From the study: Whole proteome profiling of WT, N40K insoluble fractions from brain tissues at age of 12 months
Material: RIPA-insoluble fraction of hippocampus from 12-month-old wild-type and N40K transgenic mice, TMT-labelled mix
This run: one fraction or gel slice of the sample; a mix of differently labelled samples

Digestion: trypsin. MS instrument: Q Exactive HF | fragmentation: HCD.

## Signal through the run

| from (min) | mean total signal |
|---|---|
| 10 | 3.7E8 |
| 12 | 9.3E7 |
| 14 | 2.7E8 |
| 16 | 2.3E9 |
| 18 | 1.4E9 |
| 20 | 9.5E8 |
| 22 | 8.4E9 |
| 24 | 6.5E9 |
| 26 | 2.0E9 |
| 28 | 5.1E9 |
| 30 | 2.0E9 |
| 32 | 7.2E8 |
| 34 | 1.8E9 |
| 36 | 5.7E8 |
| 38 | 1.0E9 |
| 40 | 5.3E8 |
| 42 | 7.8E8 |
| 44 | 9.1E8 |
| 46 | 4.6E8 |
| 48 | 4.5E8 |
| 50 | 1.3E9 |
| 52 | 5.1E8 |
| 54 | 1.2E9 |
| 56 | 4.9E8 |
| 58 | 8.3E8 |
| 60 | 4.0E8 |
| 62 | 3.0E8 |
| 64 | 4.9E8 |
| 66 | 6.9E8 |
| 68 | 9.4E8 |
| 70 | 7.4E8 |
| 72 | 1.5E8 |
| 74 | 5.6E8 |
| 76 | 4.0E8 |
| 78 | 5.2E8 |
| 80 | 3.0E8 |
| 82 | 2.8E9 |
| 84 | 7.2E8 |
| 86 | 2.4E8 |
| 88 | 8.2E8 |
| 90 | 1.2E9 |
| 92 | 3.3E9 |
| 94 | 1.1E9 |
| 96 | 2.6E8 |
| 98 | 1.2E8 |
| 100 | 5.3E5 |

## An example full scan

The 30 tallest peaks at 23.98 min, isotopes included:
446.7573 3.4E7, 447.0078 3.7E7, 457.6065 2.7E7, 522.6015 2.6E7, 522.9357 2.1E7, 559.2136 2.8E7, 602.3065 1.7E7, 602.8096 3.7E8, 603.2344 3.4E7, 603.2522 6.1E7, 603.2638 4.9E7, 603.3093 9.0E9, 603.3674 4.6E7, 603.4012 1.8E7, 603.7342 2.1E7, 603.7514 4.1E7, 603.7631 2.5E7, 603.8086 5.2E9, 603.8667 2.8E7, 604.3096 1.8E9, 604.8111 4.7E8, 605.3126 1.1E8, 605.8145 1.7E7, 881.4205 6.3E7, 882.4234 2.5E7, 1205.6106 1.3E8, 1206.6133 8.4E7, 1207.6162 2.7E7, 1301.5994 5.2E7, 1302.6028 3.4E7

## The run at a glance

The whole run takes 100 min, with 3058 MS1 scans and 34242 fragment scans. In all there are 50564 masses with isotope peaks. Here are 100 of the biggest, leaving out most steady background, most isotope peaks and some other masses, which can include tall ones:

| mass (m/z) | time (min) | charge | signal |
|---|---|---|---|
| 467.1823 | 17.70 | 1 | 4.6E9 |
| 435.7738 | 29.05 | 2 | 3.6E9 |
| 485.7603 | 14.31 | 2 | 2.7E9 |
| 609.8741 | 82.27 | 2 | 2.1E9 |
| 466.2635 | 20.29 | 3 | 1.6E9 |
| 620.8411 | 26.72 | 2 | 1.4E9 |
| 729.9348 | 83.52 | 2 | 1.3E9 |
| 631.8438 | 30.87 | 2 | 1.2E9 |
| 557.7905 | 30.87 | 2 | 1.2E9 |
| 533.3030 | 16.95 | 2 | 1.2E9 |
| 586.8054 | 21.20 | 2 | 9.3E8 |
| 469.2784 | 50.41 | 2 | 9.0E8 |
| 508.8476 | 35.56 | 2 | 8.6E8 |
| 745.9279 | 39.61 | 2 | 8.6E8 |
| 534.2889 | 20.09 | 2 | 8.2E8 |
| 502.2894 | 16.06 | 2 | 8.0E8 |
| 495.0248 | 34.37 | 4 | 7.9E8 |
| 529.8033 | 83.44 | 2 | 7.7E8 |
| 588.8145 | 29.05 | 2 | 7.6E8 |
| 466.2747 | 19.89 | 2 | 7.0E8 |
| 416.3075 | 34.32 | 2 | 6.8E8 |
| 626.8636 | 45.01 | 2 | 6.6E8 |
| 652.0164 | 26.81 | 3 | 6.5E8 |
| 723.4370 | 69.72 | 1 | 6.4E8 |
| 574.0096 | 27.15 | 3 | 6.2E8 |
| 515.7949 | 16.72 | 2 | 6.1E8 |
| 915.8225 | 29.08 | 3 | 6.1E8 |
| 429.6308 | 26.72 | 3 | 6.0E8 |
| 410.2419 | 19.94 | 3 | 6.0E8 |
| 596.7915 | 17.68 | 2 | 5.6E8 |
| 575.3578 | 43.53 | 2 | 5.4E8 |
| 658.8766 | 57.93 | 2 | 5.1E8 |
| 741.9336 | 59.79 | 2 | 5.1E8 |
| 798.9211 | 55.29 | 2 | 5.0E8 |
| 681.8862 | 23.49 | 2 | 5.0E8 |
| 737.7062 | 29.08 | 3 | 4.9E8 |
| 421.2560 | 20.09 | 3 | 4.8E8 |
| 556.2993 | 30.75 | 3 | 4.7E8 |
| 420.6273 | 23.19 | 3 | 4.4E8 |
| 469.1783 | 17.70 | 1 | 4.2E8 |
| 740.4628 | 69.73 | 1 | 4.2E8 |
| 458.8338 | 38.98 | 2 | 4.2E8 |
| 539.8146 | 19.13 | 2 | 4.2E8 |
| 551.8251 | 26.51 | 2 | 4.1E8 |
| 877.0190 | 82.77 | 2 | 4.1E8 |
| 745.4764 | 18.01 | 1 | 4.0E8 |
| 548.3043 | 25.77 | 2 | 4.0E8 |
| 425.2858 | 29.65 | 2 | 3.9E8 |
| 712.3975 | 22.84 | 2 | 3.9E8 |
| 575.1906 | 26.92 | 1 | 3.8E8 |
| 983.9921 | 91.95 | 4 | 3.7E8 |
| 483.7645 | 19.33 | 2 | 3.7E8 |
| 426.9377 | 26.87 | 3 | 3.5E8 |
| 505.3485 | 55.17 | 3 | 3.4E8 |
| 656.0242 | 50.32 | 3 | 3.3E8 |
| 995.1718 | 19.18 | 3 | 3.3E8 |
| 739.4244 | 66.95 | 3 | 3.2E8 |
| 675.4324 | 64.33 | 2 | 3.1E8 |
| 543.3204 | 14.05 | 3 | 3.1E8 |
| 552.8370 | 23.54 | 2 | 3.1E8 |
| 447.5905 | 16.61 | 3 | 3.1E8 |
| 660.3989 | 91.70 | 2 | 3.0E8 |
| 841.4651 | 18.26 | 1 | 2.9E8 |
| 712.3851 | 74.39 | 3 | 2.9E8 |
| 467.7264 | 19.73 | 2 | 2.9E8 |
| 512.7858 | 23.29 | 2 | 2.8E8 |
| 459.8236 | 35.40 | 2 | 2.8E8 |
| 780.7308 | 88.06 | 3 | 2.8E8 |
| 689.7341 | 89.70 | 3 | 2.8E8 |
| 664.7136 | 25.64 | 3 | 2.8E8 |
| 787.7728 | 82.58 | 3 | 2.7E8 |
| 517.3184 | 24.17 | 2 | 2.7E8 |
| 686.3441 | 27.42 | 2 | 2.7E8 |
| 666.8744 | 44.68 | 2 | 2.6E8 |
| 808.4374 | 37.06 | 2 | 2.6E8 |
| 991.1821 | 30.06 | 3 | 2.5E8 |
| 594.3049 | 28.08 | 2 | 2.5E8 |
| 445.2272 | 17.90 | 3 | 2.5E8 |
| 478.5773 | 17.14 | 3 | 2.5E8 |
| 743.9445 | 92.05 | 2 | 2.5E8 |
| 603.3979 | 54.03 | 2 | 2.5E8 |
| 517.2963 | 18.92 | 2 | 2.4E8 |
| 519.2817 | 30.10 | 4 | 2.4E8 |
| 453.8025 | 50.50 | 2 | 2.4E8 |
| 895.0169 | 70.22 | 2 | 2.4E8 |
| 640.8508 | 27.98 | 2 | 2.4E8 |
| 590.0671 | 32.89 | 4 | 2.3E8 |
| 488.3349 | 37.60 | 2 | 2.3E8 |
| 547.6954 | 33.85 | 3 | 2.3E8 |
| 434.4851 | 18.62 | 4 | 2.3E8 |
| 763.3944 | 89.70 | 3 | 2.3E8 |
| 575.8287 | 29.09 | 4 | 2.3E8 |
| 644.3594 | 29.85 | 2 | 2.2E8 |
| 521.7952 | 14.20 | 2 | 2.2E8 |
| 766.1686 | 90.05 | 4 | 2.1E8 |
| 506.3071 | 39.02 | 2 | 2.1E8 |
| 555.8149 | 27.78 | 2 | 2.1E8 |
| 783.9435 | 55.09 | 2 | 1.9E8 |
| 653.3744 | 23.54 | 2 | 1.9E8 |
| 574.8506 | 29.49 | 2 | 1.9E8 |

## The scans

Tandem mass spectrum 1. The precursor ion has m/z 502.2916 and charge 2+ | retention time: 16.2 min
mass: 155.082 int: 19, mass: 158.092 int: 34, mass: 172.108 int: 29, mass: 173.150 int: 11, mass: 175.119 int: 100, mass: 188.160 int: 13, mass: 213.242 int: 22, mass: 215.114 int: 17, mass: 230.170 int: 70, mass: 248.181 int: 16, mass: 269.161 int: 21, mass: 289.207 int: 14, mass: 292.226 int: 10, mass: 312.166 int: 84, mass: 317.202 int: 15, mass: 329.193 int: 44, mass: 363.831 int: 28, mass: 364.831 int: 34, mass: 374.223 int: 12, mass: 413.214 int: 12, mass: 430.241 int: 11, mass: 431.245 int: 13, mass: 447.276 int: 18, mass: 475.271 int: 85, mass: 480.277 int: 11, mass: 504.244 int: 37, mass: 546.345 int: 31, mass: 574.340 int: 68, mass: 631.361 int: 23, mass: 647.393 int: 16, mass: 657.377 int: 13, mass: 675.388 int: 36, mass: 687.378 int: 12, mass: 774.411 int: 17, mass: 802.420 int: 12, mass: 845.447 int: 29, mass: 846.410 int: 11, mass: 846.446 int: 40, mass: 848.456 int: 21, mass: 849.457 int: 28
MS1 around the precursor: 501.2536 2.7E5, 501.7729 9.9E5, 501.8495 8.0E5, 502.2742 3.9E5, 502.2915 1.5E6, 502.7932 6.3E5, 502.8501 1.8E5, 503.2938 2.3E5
Marked peaks: [(175.12, "y1"), (329.19, "y3"), (430.24, "y4"), (687.38, "y7"), (317.20, "b1"), (374.22, "b2"), (475.27, "b3"), (574.34, "b4"), (675.39, "b5"), (158.09, "y1-NH3"), (215.11, "y2-NH3"), (312.17, "y3-NH3"), (413.21, "y4-NH3"), (657.38, "b5-H2O"), (289.21, "a1"), (447.28, "a3"), (546.35, "a4"), (647.39, "a5"), (155.08, "internal PG"), (230.17, "intact tag")]
Best candidate: [TMT6plex]-SGTVTPGR
Posterior probability: 0.99

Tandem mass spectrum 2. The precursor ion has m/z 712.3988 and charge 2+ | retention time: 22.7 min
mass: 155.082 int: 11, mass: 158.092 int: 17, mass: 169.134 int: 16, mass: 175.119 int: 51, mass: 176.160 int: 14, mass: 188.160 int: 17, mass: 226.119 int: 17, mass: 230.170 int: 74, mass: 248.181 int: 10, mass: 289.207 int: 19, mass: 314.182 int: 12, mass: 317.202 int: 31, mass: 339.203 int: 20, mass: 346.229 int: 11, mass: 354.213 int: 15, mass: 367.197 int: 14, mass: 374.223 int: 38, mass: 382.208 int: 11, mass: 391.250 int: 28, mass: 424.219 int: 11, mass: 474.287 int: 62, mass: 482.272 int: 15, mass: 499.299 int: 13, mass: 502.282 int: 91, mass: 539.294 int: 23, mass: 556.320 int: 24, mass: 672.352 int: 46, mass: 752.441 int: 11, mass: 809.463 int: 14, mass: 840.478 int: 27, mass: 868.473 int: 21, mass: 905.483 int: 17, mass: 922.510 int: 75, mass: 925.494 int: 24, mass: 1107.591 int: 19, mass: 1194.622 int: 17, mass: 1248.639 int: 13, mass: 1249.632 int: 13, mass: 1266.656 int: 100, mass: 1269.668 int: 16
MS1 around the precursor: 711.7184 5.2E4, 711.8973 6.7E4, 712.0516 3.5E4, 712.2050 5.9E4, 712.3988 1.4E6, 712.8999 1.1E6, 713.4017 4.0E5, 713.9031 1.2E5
Marked peaks: [(175.12, "y1"), (499.30, "y5"), (556.32, "y6"), (752.44, "y8"), (809.46, "y9"), (922.51, "y10"), (1107.59, "y12"), (317.20, "b1"), (374.22, "b2"), (502.28, "b3"), (672.35, "b5"), (868.47, "b7"), (925.49, "b8"), (158.09, "y1-NH3"), (314.18, "y3-NH3"), (482.27, "y5-NH3"), (539.29, "y6-NH3"), (905.48, "y10-NH3"), (289.21, "a1"), (346.23, "a2"), (474.29, "a3"), (840.48, "a7"), (155.08, "internal GP"), (226.12, "internal GPA"), (367.20, "internal P[Oxidation]GPV"), (424.22, "internal P[Oxidation]GPVG"), (230.17, "intact tag")]
Best candidate: [TMT6plex]-SGQP[Oxidation]GPVGPAGVR
Posterior probability: 0.90

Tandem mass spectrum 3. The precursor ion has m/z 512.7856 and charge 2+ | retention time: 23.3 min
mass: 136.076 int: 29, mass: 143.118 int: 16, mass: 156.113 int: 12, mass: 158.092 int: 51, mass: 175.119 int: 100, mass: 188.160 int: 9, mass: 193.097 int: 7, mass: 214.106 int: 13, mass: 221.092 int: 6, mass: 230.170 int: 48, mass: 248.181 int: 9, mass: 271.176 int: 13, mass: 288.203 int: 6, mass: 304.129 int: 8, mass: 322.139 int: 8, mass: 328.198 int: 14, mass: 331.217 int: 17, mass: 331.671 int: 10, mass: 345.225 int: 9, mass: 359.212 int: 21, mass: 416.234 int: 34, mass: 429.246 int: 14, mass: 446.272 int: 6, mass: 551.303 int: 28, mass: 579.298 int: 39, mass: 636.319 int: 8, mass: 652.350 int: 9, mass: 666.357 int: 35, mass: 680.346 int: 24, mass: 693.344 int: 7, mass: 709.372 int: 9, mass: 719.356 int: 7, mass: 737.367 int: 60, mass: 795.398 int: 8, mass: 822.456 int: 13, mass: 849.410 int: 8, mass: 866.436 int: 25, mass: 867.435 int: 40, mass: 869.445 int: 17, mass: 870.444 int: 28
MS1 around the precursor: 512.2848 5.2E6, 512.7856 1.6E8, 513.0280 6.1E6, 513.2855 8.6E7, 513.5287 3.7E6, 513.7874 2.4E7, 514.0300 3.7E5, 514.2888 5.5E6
Marked peaks: [(175.12, "y1"), (288.20, "y2"), (345.23, "y3"), (446.27, "y4"), (666.36, "y6"), (359.21, "b1"), (416.23, "b2"), (579.30, "b3"), (680.35, "b4"), (737.37, "b5"), (158.09, "y1-NH3"), (271.18, "y2-NH3"), (328.20, "y3-NH3"), (429.25, "y4-NH3"), (719.36, "b5-H2O"), (331.22, "a1"), (551.30, "a3"), (652.35, "a4"), (709.37, "a5"), (193.10, "internal GY-CO"), (221.09, "internal GY"), (304.13, "internal GYT-H2O"), (322.14, "internal GYT"), (136.08, "immonium Y"), (230.17, "intact tag")]
Best candidate: [TMT6plex]-EGYTGLR
Posterior probability: 0.99

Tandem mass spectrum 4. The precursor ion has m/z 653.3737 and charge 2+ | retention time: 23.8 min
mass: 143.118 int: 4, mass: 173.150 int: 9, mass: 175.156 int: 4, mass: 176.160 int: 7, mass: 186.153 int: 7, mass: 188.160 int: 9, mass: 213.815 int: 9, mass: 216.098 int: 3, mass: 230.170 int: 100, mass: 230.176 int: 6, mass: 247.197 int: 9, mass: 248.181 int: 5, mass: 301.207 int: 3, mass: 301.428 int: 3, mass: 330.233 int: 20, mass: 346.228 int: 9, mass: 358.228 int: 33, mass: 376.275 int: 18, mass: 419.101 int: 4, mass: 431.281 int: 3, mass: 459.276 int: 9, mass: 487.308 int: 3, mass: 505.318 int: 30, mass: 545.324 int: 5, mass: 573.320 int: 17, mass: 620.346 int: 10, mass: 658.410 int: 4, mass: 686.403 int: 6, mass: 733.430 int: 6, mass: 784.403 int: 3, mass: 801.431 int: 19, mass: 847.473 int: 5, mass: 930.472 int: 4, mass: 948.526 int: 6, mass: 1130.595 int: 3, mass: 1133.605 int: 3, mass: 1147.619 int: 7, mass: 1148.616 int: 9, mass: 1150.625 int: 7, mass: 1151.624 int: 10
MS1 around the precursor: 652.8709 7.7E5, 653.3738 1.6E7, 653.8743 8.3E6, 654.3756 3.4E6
Marked peaks: [(376.28, "y1"), (505.32, "y2"), (620.35, "y3"), (733.43, "y4"), (847.47, "y5"), (948.53, "y6"), (358.23, "b1"), (459.28, "b2"), (573.32, "b3"), (686.40, "b4"), (801.43, "b5"), (930.47, "b6"), (487.31, "y2-H2O"), (784.40, "b5-NH3"), (330.23, "a1"), (431.28, "a2"), (545.32, "a3"), (658.41, "a4"), (216.10, "internal TN"), (230.17, "intact tag")]
Best candidate: [TMT6plex]-QTNLDEK[TMT6plex]
Posterior probability: 0.99

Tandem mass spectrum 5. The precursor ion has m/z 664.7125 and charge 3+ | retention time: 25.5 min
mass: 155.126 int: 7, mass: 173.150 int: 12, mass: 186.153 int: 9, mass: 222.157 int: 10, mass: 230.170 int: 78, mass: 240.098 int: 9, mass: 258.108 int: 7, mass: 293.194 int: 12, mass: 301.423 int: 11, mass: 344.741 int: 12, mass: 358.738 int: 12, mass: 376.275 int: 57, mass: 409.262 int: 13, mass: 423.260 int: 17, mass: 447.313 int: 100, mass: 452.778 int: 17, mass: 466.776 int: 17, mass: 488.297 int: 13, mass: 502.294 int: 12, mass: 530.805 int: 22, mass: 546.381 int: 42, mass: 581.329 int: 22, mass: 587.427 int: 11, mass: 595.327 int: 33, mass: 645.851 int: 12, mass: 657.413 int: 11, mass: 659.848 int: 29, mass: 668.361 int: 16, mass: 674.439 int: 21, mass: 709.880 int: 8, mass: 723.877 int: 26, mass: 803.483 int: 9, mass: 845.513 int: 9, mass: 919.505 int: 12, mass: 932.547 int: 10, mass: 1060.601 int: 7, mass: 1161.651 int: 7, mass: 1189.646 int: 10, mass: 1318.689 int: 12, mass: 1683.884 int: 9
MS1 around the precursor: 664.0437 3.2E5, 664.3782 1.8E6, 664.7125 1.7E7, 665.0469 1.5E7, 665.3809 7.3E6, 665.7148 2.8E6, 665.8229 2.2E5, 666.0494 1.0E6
Marked peaks: [(376.28, "y1"), (447.31, "y2"), (546.38, "y3"), (674.44, "y4"), (803.48, "y5"), (587.43, "b1"), (358.74, "b2^2"), (845.51, "b3"), (423.26, "b3^2"), (932.55, "b4"), (466.78, "b4^2"), (502.29, "b5^2"), (1060.60, "b6"), (530.81, "b6^2"), (1189.65, "b7"), (595.33, "b7^2"), (1318.69, "b8"), (659.85, "b8^2"), (723.88, "b9^2"), (657.41, "y4-NH3"), (1161.65, "a7"), (240.10, "internal EQ-H2O"), (258.11, "internal EQ"), (230.17, "intact tag")]
Best candidate: [TMT6plex]-K[TMT6plex]EESAGEEQVAK[TMT6plex]
Posterior probability: 0.99

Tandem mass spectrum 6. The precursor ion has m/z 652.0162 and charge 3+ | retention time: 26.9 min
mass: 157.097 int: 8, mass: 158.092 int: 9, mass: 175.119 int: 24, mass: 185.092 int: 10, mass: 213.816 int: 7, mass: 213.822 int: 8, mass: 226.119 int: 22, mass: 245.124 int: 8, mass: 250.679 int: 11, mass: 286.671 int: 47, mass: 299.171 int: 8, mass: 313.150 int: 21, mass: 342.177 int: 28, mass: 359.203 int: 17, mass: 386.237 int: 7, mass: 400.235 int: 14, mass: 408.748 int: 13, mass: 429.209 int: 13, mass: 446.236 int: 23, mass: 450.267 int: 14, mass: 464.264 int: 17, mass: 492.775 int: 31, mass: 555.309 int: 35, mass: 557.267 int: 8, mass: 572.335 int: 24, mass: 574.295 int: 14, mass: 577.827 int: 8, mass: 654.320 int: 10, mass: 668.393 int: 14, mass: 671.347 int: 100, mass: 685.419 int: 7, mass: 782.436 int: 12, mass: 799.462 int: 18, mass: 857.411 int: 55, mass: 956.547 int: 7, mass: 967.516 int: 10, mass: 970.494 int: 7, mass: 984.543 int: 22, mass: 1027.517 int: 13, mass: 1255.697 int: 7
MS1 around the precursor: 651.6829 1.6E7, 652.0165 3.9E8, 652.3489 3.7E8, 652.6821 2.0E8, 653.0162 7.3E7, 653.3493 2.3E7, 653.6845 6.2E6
Marked peaks: [(175.12, "y1"), (359.20, "y3"), (446.24, "y4"), (574.30, "y5"), (671.35, "y6"), (857.41, "y8"), (429.21, "y8^2"), (970.49, "y9"), (1027.52, "y10"), (572.34, "b3"), (286.67, "b3^2"), (685.42, "b4"), (799.46, "b5"), (400.24, "b5^2"), (464.26, "b6^2"), (984.54, "b7"), (492.78, "b7^2"), (577.83, "b9^2"), (158.09, "y1-NH3"), (245.12, "y2-NH3"), (342.18, "y3-NH3"), (557.27, "y5-NH3"), (654.32, "y6-NH3"), (555.31, "b3-NH3"), (668.39, "b4-NH3"), (782.44, "b5-NH3"), (967.52, "b7-NH3"), (956.55, "a7"), (157.10, "internal SP-CO"), (185.09, "internal SP"), (226.12, "internal PQ"), (299.17, "internal QGI"), (313.15, "internal PQS")]
Best candidate: [TMT6plex]-RADLNQGIGEPQSPSR
Posterior probability: 0.99

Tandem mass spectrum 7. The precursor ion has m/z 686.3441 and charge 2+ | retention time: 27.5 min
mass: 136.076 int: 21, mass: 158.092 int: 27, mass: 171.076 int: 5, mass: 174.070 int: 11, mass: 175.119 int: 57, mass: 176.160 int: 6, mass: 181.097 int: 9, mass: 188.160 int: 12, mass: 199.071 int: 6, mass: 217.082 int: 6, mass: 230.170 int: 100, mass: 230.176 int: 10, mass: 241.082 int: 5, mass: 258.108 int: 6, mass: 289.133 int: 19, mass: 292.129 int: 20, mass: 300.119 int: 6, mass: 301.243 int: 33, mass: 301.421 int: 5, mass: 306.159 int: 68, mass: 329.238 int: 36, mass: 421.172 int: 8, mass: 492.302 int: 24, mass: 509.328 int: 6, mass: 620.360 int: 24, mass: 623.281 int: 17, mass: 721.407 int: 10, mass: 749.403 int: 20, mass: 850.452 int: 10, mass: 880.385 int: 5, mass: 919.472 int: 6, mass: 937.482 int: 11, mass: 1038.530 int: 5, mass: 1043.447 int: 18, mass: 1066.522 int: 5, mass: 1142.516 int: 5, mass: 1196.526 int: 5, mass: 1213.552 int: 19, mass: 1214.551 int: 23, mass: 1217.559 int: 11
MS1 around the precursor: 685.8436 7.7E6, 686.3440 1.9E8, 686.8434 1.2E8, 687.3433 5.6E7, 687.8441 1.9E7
Marked peaks: [(175.12, "y1"), (306.16, "y2"), (623.28, "y5"), (880.39, "y7"), (1043.45, "y8"), (329.24, "b1"), (492.30, "b2"), (620.36, "b3"), (749.40, "b4"), (850.45, "b5"), (937.48, "b6"), (1066.52, "b7"), (158.09, "y1-NH3"), (289.13, "y2-NH3"), (919.47, "b6-H2O"), (301.24, "a1"), (721.41, "a4"), (1038.53, "a7"), (199.07, "internal SE-H2O"), (217.08, "internal SE"), (258.11, "internal QE"), (292.13, "internal YQ"), (421.17, "internal YQE"), (136.08, "immonium Y"), (230.17, "intact tag")]
Best candidate: [TMT6plex]-VYQETSEMR
Posterior probability: 0.99

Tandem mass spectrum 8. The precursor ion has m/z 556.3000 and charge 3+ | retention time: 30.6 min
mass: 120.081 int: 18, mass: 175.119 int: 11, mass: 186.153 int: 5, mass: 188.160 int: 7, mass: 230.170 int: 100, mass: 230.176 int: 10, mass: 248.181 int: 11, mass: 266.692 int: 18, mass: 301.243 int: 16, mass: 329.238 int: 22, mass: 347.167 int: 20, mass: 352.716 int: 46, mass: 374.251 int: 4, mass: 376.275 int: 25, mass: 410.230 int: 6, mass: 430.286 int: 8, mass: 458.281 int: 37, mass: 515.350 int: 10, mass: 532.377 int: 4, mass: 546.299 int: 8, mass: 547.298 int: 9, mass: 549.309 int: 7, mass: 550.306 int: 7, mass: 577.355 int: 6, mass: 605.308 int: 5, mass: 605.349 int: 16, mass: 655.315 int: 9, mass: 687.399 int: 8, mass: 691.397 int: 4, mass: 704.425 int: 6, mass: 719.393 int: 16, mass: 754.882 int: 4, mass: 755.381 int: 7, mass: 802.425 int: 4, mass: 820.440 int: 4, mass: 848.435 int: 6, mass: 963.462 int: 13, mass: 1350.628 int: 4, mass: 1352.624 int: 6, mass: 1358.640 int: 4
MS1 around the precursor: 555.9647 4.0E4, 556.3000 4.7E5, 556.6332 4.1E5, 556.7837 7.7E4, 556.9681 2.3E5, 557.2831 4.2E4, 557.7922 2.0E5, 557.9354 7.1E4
Marked peaks: [(376.28, "y1"), (532.38, "y2"), (266.69, "y2^2"), (704.43, "y4"), (352.72, "y4^2"), (410.23, "y5^2"), (605.31, "y8^2"), (329.24, "b1"), (458.28, "b2"), (605.35, "b3"), (719.39, "b4"), (848.44, "b5"), (963.46, "b6"), (515.35, "y2-NH3"), (687.40, "y4-NH3"), (802.43, "y5-NH3"), (301.24, "a1"), (430.29, "a2"), (577.36, "a3"), (691.40, "a4"), (820.44, "a5"), (120.08, "immonium F"), (230.17, "intact tag")]
Best candidate: [TMT6plex]-VEFNEDGDRK[TMT6plex]
Posterior probability: 0.99

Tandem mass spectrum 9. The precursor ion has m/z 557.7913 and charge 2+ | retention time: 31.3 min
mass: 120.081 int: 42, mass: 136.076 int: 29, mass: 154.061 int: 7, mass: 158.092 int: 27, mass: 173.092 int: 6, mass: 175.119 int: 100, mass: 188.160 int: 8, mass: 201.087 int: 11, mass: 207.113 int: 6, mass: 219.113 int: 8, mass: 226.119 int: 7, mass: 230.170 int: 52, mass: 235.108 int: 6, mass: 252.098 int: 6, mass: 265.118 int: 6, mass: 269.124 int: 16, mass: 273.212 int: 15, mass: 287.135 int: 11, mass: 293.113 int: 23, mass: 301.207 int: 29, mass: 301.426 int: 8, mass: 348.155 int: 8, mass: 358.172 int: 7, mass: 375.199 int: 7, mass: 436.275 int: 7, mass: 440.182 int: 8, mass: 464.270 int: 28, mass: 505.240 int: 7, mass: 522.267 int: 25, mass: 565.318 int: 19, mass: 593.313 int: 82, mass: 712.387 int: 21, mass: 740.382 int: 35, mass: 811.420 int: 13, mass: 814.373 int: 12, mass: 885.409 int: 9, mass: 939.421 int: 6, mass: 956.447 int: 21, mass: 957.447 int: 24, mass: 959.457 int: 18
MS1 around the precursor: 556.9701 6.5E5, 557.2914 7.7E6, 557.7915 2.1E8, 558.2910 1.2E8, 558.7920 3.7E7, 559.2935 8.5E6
Marked peaks: [(175.12, "y1"), (375.20, "y3"), (522.27, "y4"), (814.37, "y6"), (301.21, "b1"), (464.27, "b2"), (593.31, "b3"), (740.38, "b4"), (811.42, "b5"), (158.09, "y1-NH3"), (287.14, "y2-NH3"), (358.17, "y3-NH3"), (505.24, "y4-NH3"), (273.21, "a1"), (436.28, "a2"), (565.32, "a3"), (712.39, "a4"), (173.09, "internal AE-CO"), (201.09, "internal AE"), (219.11, "internal FA"), (265.12, "internal YE-CO"), (293.11, "internal YE"), (348.16, "internal EFA"), (440.18, "internal YEF"), (120.08, "immonium F"), (136.08, "immonium Y"), (230.17, "intact tag")]
Best candidate: [TMT6plex]-AYEFAER
Posterior probability: 0.99

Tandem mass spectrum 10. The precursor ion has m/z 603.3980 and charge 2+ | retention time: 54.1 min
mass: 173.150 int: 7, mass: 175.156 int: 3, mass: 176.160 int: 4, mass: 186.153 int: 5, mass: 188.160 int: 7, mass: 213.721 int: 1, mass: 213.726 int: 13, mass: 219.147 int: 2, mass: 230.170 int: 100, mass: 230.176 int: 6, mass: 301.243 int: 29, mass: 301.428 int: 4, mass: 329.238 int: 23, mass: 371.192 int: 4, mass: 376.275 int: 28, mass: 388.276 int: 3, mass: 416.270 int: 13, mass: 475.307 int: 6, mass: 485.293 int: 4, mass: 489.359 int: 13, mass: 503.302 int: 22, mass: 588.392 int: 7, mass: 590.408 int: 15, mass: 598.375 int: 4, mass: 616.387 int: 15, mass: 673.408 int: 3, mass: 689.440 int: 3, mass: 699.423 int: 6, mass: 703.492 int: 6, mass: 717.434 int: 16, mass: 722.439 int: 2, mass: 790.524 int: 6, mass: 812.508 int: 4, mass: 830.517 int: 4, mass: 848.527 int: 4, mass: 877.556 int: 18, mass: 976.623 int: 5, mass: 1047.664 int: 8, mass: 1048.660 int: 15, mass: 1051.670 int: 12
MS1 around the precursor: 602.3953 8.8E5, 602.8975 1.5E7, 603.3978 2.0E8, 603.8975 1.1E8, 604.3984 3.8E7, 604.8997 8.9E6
Marked peaks: [(376.28, "y1"), (489.36, "y2"), (590.41, "y3"), (703.49, "y4"), (790.52, "y5"), (877.56, "y6"), (329.24, "b1"), (416.27, "b2"), (503.30, "b3"), (616.39, "b4"), (717.43, "b5"), (830.52, "b6"), (485.29, "b3-H2O"), (598.38, "b4-H2O"), (699.42, "b5-H2O"), (812.51, "b6-H2O"), (301.24, "a1"), (388.28, "a2"), (475.31, "a3"), (588.39, "a4"), (689.44, "a5"), (230.17, "intact tag")]
Best candidate: [TMT6plex]-VSSLTLK[TMT6plex]
Posterior probability: 0.99

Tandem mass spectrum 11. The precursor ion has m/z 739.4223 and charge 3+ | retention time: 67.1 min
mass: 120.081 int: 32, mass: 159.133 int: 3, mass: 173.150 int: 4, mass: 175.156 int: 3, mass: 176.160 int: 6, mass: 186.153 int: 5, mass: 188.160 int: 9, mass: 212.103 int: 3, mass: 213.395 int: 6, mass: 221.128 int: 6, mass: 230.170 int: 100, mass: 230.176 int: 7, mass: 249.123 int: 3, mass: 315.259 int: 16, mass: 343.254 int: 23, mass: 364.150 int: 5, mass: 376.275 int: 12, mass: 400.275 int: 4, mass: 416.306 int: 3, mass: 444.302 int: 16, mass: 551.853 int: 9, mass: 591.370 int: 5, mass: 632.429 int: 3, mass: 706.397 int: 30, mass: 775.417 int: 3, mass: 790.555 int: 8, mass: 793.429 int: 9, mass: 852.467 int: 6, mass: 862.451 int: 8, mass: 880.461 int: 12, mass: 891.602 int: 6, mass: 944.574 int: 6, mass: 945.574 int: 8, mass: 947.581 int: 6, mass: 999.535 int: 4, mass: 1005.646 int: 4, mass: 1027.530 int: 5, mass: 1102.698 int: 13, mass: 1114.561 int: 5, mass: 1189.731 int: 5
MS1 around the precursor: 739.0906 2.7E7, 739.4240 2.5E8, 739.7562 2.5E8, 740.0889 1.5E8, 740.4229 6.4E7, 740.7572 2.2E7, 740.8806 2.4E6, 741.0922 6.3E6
Marked peaks: [(376.28, "y1"), (790.56, "y3"), (891.60, "y4"), (1005.65, "y5"), (1102.70, "y6"), (551.85, "y6^2"), (1189.73, "y7"), (343.25, "b1"), (444.30, "b2"), (591.37, "b3"), (706.40, "b4"), (793.43, "b5"), (880.46, "b6"), (1027.53, "b7"), (1114.56, "b8"), (775.42, "b5-H2O"), (862.45, "b6-H2O"), (315.26, "a1"), (416.31, "a2"), (852.47, "a6"), (999.54, "a7"), (212.10, "internal PN"), (221.13, "internal TF-CO"), (249.12, "internal TF"), (364.15, "internal TFD"), (120.08, "immonium F"), (230.17, "intact tag")]
Best candidate: [TMT6plex]-LTFDSSFSPNTGK[TMT6plex]K[TMT6plex]
Posterior probability: 0.99

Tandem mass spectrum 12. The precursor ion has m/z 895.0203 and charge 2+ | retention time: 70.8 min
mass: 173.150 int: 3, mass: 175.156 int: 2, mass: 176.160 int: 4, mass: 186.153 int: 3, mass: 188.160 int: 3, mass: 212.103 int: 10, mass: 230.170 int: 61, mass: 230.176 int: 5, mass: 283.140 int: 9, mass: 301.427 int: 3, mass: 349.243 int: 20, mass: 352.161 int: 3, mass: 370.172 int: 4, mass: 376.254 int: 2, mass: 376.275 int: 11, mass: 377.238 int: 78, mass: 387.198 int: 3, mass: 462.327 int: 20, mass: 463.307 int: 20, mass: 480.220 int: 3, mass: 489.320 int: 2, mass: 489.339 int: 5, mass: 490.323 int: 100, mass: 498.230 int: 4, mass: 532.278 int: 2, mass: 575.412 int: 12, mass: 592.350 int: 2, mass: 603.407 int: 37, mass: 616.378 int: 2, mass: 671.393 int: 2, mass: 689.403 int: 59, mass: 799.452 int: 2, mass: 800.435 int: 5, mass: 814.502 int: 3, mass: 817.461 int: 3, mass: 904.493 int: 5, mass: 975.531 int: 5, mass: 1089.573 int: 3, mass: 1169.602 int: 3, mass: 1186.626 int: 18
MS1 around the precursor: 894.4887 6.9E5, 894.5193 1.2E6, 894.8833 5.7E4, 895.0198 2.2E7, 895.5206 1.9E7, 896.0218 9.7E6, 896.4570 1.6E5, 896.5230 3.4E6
Marked peaks: [(376.28, "y1"), (463.31, "y2"), (592.35, "y3"), (689.40, "y4"), (817.46, "y5"), (904.49, "y6"), (975.53, "y7"), (1089.57, "y8"), (1186.63, "y9"), (377.24, "b1"), (490.32, "b2"), (603.41, "b3"), (814.50, "b5"), (671.39, "y4-H2O"), (799.45, "y5-H2O"), (800.44, "y5-NH3"), (1169.60, "y9-NH3"), (349.24, "a1"), (462.33, "a2"), (575.41, "a3"), (212.10, "internal PN"), (283.14, "internal PNA"), (370.17, "internal PNAS"), (498.23, "internal PNASQ"), (230.17, "intact tag")]
Best candidate: [TMT6plex]-FLIPNASQPESK[TMT6plex]
Posterior probability: 0.99

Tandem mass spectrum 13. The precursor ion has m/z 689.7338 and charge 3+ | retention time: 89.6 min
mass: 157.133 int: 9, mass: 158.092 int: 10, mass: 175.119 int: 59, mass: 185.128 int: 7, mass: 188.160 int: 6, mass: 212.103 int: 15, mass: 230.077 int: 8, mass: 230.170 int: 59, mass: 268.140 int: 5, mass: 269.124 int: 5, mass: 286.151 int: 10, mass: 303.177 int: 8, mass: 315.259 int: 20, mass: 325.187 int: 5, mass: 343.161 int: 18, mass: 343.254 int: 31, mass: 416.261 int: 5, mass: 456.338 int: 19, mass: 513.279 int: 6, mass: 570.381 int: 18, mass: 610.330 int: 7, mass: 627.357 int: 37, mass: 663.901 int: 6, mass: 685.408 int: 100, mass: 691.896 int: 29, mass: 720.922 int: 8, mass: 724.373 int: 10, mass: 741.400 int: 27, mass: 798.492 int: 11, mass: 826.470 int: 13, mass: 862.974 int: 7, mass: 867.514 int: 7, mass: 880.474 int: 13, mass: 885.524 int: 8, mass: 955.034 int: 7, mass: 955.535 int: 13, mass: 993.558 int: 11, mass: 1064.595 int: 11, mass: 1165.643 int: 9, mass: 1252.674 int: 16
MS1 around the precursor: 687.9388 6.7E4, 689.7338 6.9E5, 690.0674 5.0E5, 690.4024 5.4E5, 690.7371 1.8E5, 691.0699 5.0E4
Marked peaks: [(175.12, "y1"), (303.18, "y2"), (416.26, "y3"), (627.36, "y5"), (741.40, "y6"), (691.90, "y12^2"), (862.97, "y15^2"), (343.25, "b1"), (456.34, "b2"), (570.38, "b3"), (685.41, "b4"), (798.49, "b5"), (885.52, "b6"), (663.90, "b10^2"), (720.92, "b11^2"), (826.47, "b13^2"), (158.09, "y1-NH3"), (286.15, "y2-NH3"), (513.28, "y4-NH3"), (610.33, "y5-NH3"), (724.37, "y6-NH3"), (880.47, "y7-NH3"), (993.56, "y8-NH3"), (1064.60, "y9-NH3"), (1165.64, "y10-NH3"), (1252.67, "y11-NH3"), (867.51, "b6-H2O"), (315.26, "a1"), (157.13, "internal AL-CO"), (185.13, "internal AL"), (212.10, "internal NP"), (230.08, "internal ND"), (325.19, "internal PNI"), (343.16, "internal LND"), (230.17, "intact tag")]
Best candidate: [TMT6plex]-LLNDISTALRNPNIQR
Posterior probability: 0.99

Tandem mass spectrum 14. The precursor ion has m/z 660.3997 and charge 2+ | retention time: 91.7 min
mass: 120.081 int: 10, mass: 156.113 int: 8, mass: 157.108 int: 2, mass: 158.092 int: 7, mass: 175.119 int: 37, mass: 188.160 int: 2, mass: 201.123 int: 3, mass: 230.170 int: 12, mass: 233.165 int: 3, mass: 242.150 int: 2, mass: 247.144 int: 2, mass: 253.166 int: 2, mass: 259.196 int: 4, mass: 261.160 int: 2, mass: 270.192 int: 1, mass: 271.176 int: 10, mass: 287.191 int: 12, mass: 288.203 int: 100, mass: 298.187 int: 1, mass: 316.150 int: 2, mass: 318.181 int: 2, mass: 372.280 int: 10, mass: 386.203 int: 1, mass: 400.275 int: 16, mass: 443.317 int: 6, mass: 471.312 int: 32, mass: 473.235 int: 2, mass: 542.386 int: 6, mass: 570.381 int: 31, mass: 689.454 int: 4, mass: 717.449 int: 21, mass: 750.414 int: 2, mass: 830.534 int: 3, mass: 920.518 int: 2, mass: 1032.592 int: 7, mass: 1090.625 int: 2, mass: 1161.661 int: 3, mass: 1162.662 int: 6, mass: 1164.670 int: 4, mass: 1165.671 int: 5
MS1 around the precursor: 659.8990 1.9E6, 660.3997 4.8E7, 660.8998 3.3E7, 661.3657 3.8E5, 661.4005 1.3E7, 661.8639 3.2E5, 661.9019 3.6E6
Marked peaks: [(175.12, "y1"), (288.20, "y2"), (750.41, "y6"), (920.52, "y8"), (287.19, "b1"), (400.28, "b2"), (471.31, "b3"), (570.38, "b4"), (717.45, "b5"), (830.53, "b6"), (1032.59, "b8"), (157.11, "y1-H2O"), (158.09, "y1-NH3"), (270.19, "y2-H2O"), (271.18, "y2-NH3"), (386.20, "y3-NH3"), (473.24, "y4-NH3"), (259.20, "a1"), (372.28, "a2"), (443.32, "a3"), (542.39, "a4"), (689.45, "a5"), (201.12, "internal IS"), (233.17, "internal FI-CO"), (247.14, "internal VF"), (261.16, "internal FI"), (316.15, "internal ISD"), (318.18, "internal AVF"), (120.08, "immonium F"), (230.17, "intact tag")]
Best candidate: [TMT6plex]-GLAVFISDIR
Posterior probability: 0.99

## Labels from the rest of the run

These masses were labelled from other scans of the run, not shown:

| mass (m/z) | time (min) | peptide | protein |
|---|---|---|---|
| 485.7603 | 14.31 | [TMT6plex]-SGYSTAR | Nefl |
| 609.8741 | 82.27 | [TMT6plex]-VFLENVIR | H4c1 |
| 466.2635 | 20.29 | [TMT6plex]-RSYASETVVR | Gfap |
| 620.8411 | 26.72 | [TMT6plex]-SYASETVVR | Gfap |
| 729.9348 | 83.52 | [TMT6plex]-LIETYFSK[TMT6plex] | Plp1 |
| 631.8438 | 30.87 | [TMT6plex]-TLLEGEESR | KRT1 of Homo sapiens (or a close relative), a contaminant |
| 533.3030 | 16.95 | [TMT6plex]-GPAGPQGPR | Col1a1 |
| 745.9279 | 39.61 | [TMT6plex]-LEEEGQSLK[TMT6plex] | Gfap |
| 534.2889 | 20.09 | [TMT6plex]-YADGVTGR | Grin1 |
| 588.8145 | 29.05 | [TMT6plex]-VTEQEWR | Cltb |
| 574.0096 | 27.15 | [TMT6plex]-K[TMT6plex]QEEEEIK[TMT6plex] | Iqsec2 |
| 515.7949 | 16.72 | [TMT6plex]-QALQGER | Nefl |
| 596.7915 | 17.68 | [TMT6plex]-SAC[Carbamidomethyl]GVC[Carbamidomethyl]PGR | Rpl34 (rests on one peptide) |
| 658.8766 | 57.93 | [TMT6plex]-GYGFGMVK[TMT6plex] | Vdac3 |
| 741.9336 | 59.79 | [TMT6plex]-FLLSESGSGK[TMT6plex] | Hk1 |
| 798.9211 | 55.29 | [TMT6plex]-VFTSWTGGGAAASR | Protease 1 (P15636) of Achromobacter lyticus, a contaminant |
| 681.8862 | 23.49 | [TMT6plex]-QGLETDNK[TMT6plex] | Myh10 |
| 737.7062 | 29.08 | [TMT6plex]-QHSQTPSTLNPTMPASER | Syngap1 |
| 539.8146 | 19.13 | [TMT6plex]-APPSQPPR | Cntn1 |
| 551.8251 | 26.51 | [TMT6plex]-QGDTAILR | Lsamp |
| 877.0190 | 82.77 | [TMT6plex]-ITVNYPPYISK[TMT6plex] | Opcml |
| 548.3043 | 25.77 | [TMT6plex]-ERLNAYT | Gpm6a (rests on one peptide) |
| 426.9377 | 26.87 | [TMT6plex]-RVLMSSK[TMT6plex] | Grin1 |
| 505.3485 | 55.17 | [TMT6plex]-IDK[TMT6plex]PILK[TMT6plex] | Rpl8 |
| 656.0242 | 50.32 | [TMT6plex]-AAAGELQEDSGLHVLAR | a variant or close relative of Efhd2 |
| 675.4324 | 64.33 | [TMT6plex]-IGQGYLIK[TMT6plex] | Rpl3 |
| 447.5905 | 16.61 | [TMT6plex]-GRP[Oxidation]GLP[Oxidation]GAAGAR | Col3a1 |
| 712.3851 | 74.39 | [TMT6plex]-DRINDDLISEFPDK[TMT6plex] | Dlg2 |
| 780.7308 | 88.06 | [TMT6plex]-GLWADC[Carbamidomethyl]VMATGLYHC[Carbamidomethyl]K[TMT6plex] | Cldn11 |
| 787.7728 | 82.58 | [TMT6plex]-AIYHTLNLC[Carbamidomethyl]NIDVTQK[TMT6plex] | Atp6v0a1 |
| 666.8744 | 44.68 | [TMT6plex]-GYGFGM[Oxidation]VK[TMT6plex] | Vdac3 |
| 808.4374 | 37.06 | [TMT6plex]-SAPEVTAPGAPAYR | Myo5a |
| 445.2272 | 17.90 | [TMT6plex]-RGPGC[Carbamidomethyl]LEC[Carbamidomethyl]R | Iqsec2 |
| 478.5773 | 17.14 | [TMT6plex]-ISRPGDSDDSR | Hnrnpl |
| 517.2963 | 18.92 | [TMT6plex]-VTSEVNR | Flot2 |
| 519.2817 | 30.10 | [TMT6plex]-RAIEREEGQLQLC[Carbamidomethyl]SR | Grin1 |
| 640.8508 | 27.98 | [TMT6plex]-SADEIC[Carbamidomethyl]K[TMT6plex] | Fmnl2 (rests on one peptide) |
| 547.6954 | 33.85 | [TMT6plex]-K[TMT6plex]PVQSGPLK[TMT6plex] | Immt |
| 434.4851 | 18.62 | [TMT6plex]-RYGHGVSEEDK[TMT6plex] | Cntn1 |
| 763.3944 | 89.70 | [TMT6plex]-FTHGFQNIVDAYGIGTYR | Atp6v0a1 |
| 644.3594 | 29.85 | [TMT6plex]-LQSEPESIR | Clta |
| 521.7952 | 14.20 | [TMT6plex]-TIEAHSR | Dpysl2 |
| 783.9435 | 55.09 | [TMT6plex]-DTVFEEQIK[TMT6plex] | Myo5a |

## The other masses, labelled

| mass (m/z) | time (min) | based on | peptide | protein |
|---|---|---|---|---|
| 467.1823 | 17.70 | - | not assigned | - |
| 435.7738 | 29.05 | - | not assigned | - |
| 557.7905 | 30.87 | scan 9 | [TMT6plex]-AYEFAER | Cltc |
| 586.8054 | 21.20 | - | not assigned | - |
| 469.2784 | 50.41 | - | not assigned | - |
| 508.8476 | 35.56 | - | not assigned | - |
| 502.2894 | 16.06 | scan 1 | [TMT6plex]-SGTVTPGR | Negr1 |
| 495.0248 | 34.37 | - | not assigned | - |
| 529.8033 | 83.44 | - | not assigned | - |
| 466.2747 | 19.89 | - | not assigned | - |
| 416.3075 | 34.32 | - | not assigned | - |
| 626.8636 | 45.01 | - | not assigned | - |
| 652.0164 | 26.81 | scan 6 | [TMT6plex]-RADLNQGIGEPQSPSR | Efhd2 |
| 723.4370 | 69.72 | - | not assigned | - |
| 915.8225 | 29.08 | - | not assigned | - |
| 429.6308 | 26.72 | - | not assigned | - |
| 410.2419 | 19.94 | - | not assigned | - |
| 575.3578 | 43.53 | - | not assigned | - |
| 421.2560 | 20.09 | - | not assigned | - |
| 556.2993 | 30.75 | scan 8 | [TMT6plex]-VEFNEDGDRK[TMT6plex] | Grin1 |
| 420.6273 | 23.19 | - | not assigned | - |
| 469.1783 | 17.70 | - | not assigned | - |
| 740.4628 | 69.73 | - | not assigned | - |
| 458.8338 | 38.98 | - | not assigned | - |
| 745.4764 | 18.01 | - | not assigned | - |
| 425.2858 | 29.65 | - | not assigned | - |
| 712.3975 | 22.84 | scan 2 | [TMT6plex]-SGQP[Oxidation]GPVGPAGVR | Col1a2 |
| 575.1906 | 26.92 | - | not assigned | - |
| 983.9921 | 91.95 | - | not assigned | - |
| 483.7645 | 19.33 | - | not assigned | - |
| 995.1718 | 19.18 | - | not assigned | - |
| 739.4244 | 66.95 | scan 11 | [TMT6plex]-LTFDSSFSPNTGK[TMT6plex]K[TMT6plex] | Vdac1 |
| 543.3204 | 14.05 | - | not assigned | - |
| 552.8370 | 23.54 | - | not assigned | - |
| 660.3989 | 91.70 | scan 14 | [TMT6plex]-GLAVFISDIR | Ap2a1 (or a close relative) |
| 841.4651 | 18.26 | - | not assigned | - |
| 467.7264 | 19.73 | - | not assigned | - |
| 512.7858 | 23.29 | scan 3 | [TMT6plex]-EGYTGLR | Lamb2 |
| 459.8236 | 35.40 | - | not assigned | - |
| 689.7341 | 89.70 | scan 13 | [TMT6plex]-LLNDISTALRNPNIQR | Syngap1 |
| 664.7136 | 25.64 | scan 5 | [TMT6plex]-K[TMT6plex]EESAGEEQVAK[TMT6plex] | Nefl |
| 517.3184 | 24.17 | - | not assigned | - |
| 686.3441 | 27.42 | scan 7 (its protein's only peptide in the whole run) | [TMT6plex]-VYQETSEMR | Mlf2 (rests on one peptide) |
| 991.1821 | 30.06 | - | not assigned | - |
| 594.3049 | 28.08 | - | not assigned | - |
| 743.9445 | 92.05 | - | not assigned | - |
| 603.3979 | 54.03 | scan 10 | [TMT6plex]-VSSLTLK[TMT6plex] | Ncam1 |
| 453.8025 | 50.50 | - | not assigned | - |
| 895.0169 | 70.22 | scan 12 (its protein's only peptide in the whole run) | [TMT6plex]-FLIPNASQPESK[TMT6plex] | Ywhaz (rests on one peptide) |
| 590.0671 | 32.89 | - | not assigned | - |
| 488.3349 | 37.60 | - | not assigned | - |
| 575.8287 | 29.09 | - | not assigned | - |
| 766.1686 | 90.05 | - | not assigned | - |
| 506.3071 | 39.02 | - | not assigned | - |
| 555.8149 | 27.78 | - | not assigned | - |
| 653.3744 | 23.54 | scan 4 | [TMT6plex]-QTNLDEK[TMT6plex] | Shank1 |
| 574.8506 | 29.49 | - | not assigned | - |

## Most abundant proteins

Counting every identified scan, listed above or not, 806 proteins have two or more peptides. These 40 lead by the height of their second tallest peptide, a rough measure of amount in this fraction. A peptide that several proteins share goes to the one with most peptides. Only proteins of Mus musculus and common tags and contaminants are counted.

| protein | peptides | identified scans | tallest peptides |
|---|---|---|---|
| Glial fibrillary acidic protein (Gfap, P03995) | 16 | 48 | 1.6E9 1.4E9 8.6E8 |
| Neurofilament light polypeptide (Nefl, P08551) | 7 | 14 | 2.7E9 6.1E8 2.8E8 |
| Glutamate receptor ionotropic, NMDA 1 (Grin1, P35438) | 7 | 29 | 8.2E8 4.7E8 3.5E8 |
| Actin, cytoplasmic 1 (Actb, P60710) (or a close relative) | 17 | 172 | 9.0E9 4.1E8 6.7E7 |
| EF-hand domain-containing protein D2 (Efhd2, Q9D8Y0) | 5 | 22 | 6.5E8 3.3E8 1.9E6 |
| Ras/Rap GTPase-activating protein SynGAP (Syngap1, F6SEU4) | 11 | 36 | 4.9E8 2.8E8 9.3E6 |
| Clathrin heavy chain 1 (Cltc, Q68FD5) | 27 | 112 | 1.2E9 2.7E8 2.9E7 |
| IQ motif and SEC7 domain-containing protein 2 (Iqsec2, Q5DU25) | 8 | 13 | 6.2E8 2.5E8 7.3E7 |
| Contactin-1 (Cntn1, P12960) | 7 | 46 | 4.2E8 2.3E8 4.9E7 |
| V-type proton ATPase 116 kDa subunit a 1 (Atp6v0a1, Q9Z1G4) | 6 | 17 | 2.7E8 2.3E8 3.2E7 |
| Unconventional myosin-Va (Myo5a, Q99104) | 14 | 35 | 2.6E8 1.9E8 7.3E6 |
| Spectrin beta chain, non-erythrocytic 1 (Sptbn1, Q62261) | 9 | 25 | 3.0E8 1.7E8 7.1E7 |
| Collagen alpha-2(I) chain (Col1a2, Q01149) | 8 | 18 | 3.9E8 1.4E8 1.8E7 |
| Polyadenylate-binding protein 1 (Pabpc1, P29341) | 6 | 21 | 1.1E8 1.1E8 1.0E8 |
| Keratin, type II cytoskeletal 1 (KRT1, P04264, Homo sapiens), a common contaminant | 9 | 14 | 1.2E9 1.1E8 2.9E7 |
| Unconventional myosin-Id (Myo1d, Q5SYD0) | 4 | 14 | 1.1E8 1.1E8 2.0E7 |
| Laminin subunit beta-2 (Lamb2, Q61292) | 8 | 14 | 2.8E8 9.8E7 7.8E7 |
| Clathrin light chain A (Clta, O08585) | 4 | 16 | 2.2E8 8.6E7 2.0E7 |
| Flotillin-2 (Flot2, Q60634) | 3 | 9 | 2.4E8 8.4E7 6.9E6 |
| Keratin, type I cytoskeletal 10 (KRT10, P13645, Homo sapiens), a common contaminant | 8 | 17 | 1.2E8 7.7E7 6.3E7 |
| Dihydropyrimidinase-related protein 2 (Dpysl2, A0AAQ4VMY7) | 5 | 28 | 2.2E8 7.5E7 3.9E6 |
| Plectin (Plec, Q9QXS1) | 14 | 27 | 2.9E8 7.5E7 4.5E7 |
| Neuronal growth regulator 1 (Negr1, Q80Z24) | 5 | 13 | 8.0E8 7.2E7 5.0E7 |
| Non-selective voltage-gated ion channel VDAC1 (Vdac1, Q60932) | 10 | 27 | 3.2E8 7.0E7 1.4E6 |
| Brain-enriched guanylate kinase-associated (Begain, F8WIG2) | 4 | 17 | 1.0E8 6.3E7 2.3E7 |
| Spectrin alpha chain, non-erythrocytic 1 (Sptan1, P16546) | 14 | 29 | 1.5E8 5.9E7 5.6E7 |
| Protease 1 (P15636, Achromobacter lyticus), a common contaminant | 10 | 76 | 5.0E8 5.8E7 3.3E7 |
| BTB/POZ domain-containing protein 17 (Btbd17, Q9DB72) | 4 | 7 | 6.5E7 5.8E7 6.1E6 |
| Basement membrane-specific heparan sulfate proteoglycan core protein (Hspg2, E9PZ16) | 19 | 24 | 7.8E7 5.7E7 2.1E7 |
| Neurochondrin (Ncdn, Q9Z0E0) | 2 | 5 | 7.1E7 5.5E7 |
| Dihydropyrimidinase-related protein 1 (Crmp1, P97427) | 6 | 11 | 2.3E8 5.3E7 2.7E6 |
| Trypsin (P00761, Sus scrofa), a common contaminant | 10 | 23 | 8.0E7 4.6E7 3.5E6 |
| Prickle-like protein 2 (Prickle2, Q80Y24) | 3 | 12 | 6.1E7 4.5E7 7.0E6 |
| Laminin subunit alpha-2 (Lama2, Q60675) | 9 | 18 | 6.5E7 4.2E7 2.3E7 |
| 2-oxoglutarate dehydrogenase complex component E1 (Ogdh, Q60597) | 6 | 9 | 5.1E7 4.1E7 1.1E7 |
| Actin-related protein 3 (Actr3, Q99JY9) | 6 | 18 | 5.1E7 3.9E7 7.2E6 |
| Transitional endoplasmic reticulum ATPase (Vcp, Q01853) | 7 | 15 | 4.6E7 3.8E7 3.0E7 |
| Non-selective voltage-gated ion channel VDAC3 (Vdac3, Q60931) | 7 | 64 | 5.1E8 3.7E7 4.7E6 |
| Glutamate receptor ionotropic, NMDA 2A (Grin2a, P35436) | 6 | 10 | 6.6E7 3.7E7 1.3E6 |
| Pyruvate dehydrogenase protein X component, mitochondrial (Pdhx, Q8BKZ9) | 3 | 10 | 6.4E7 3.7E7 1.6E6 |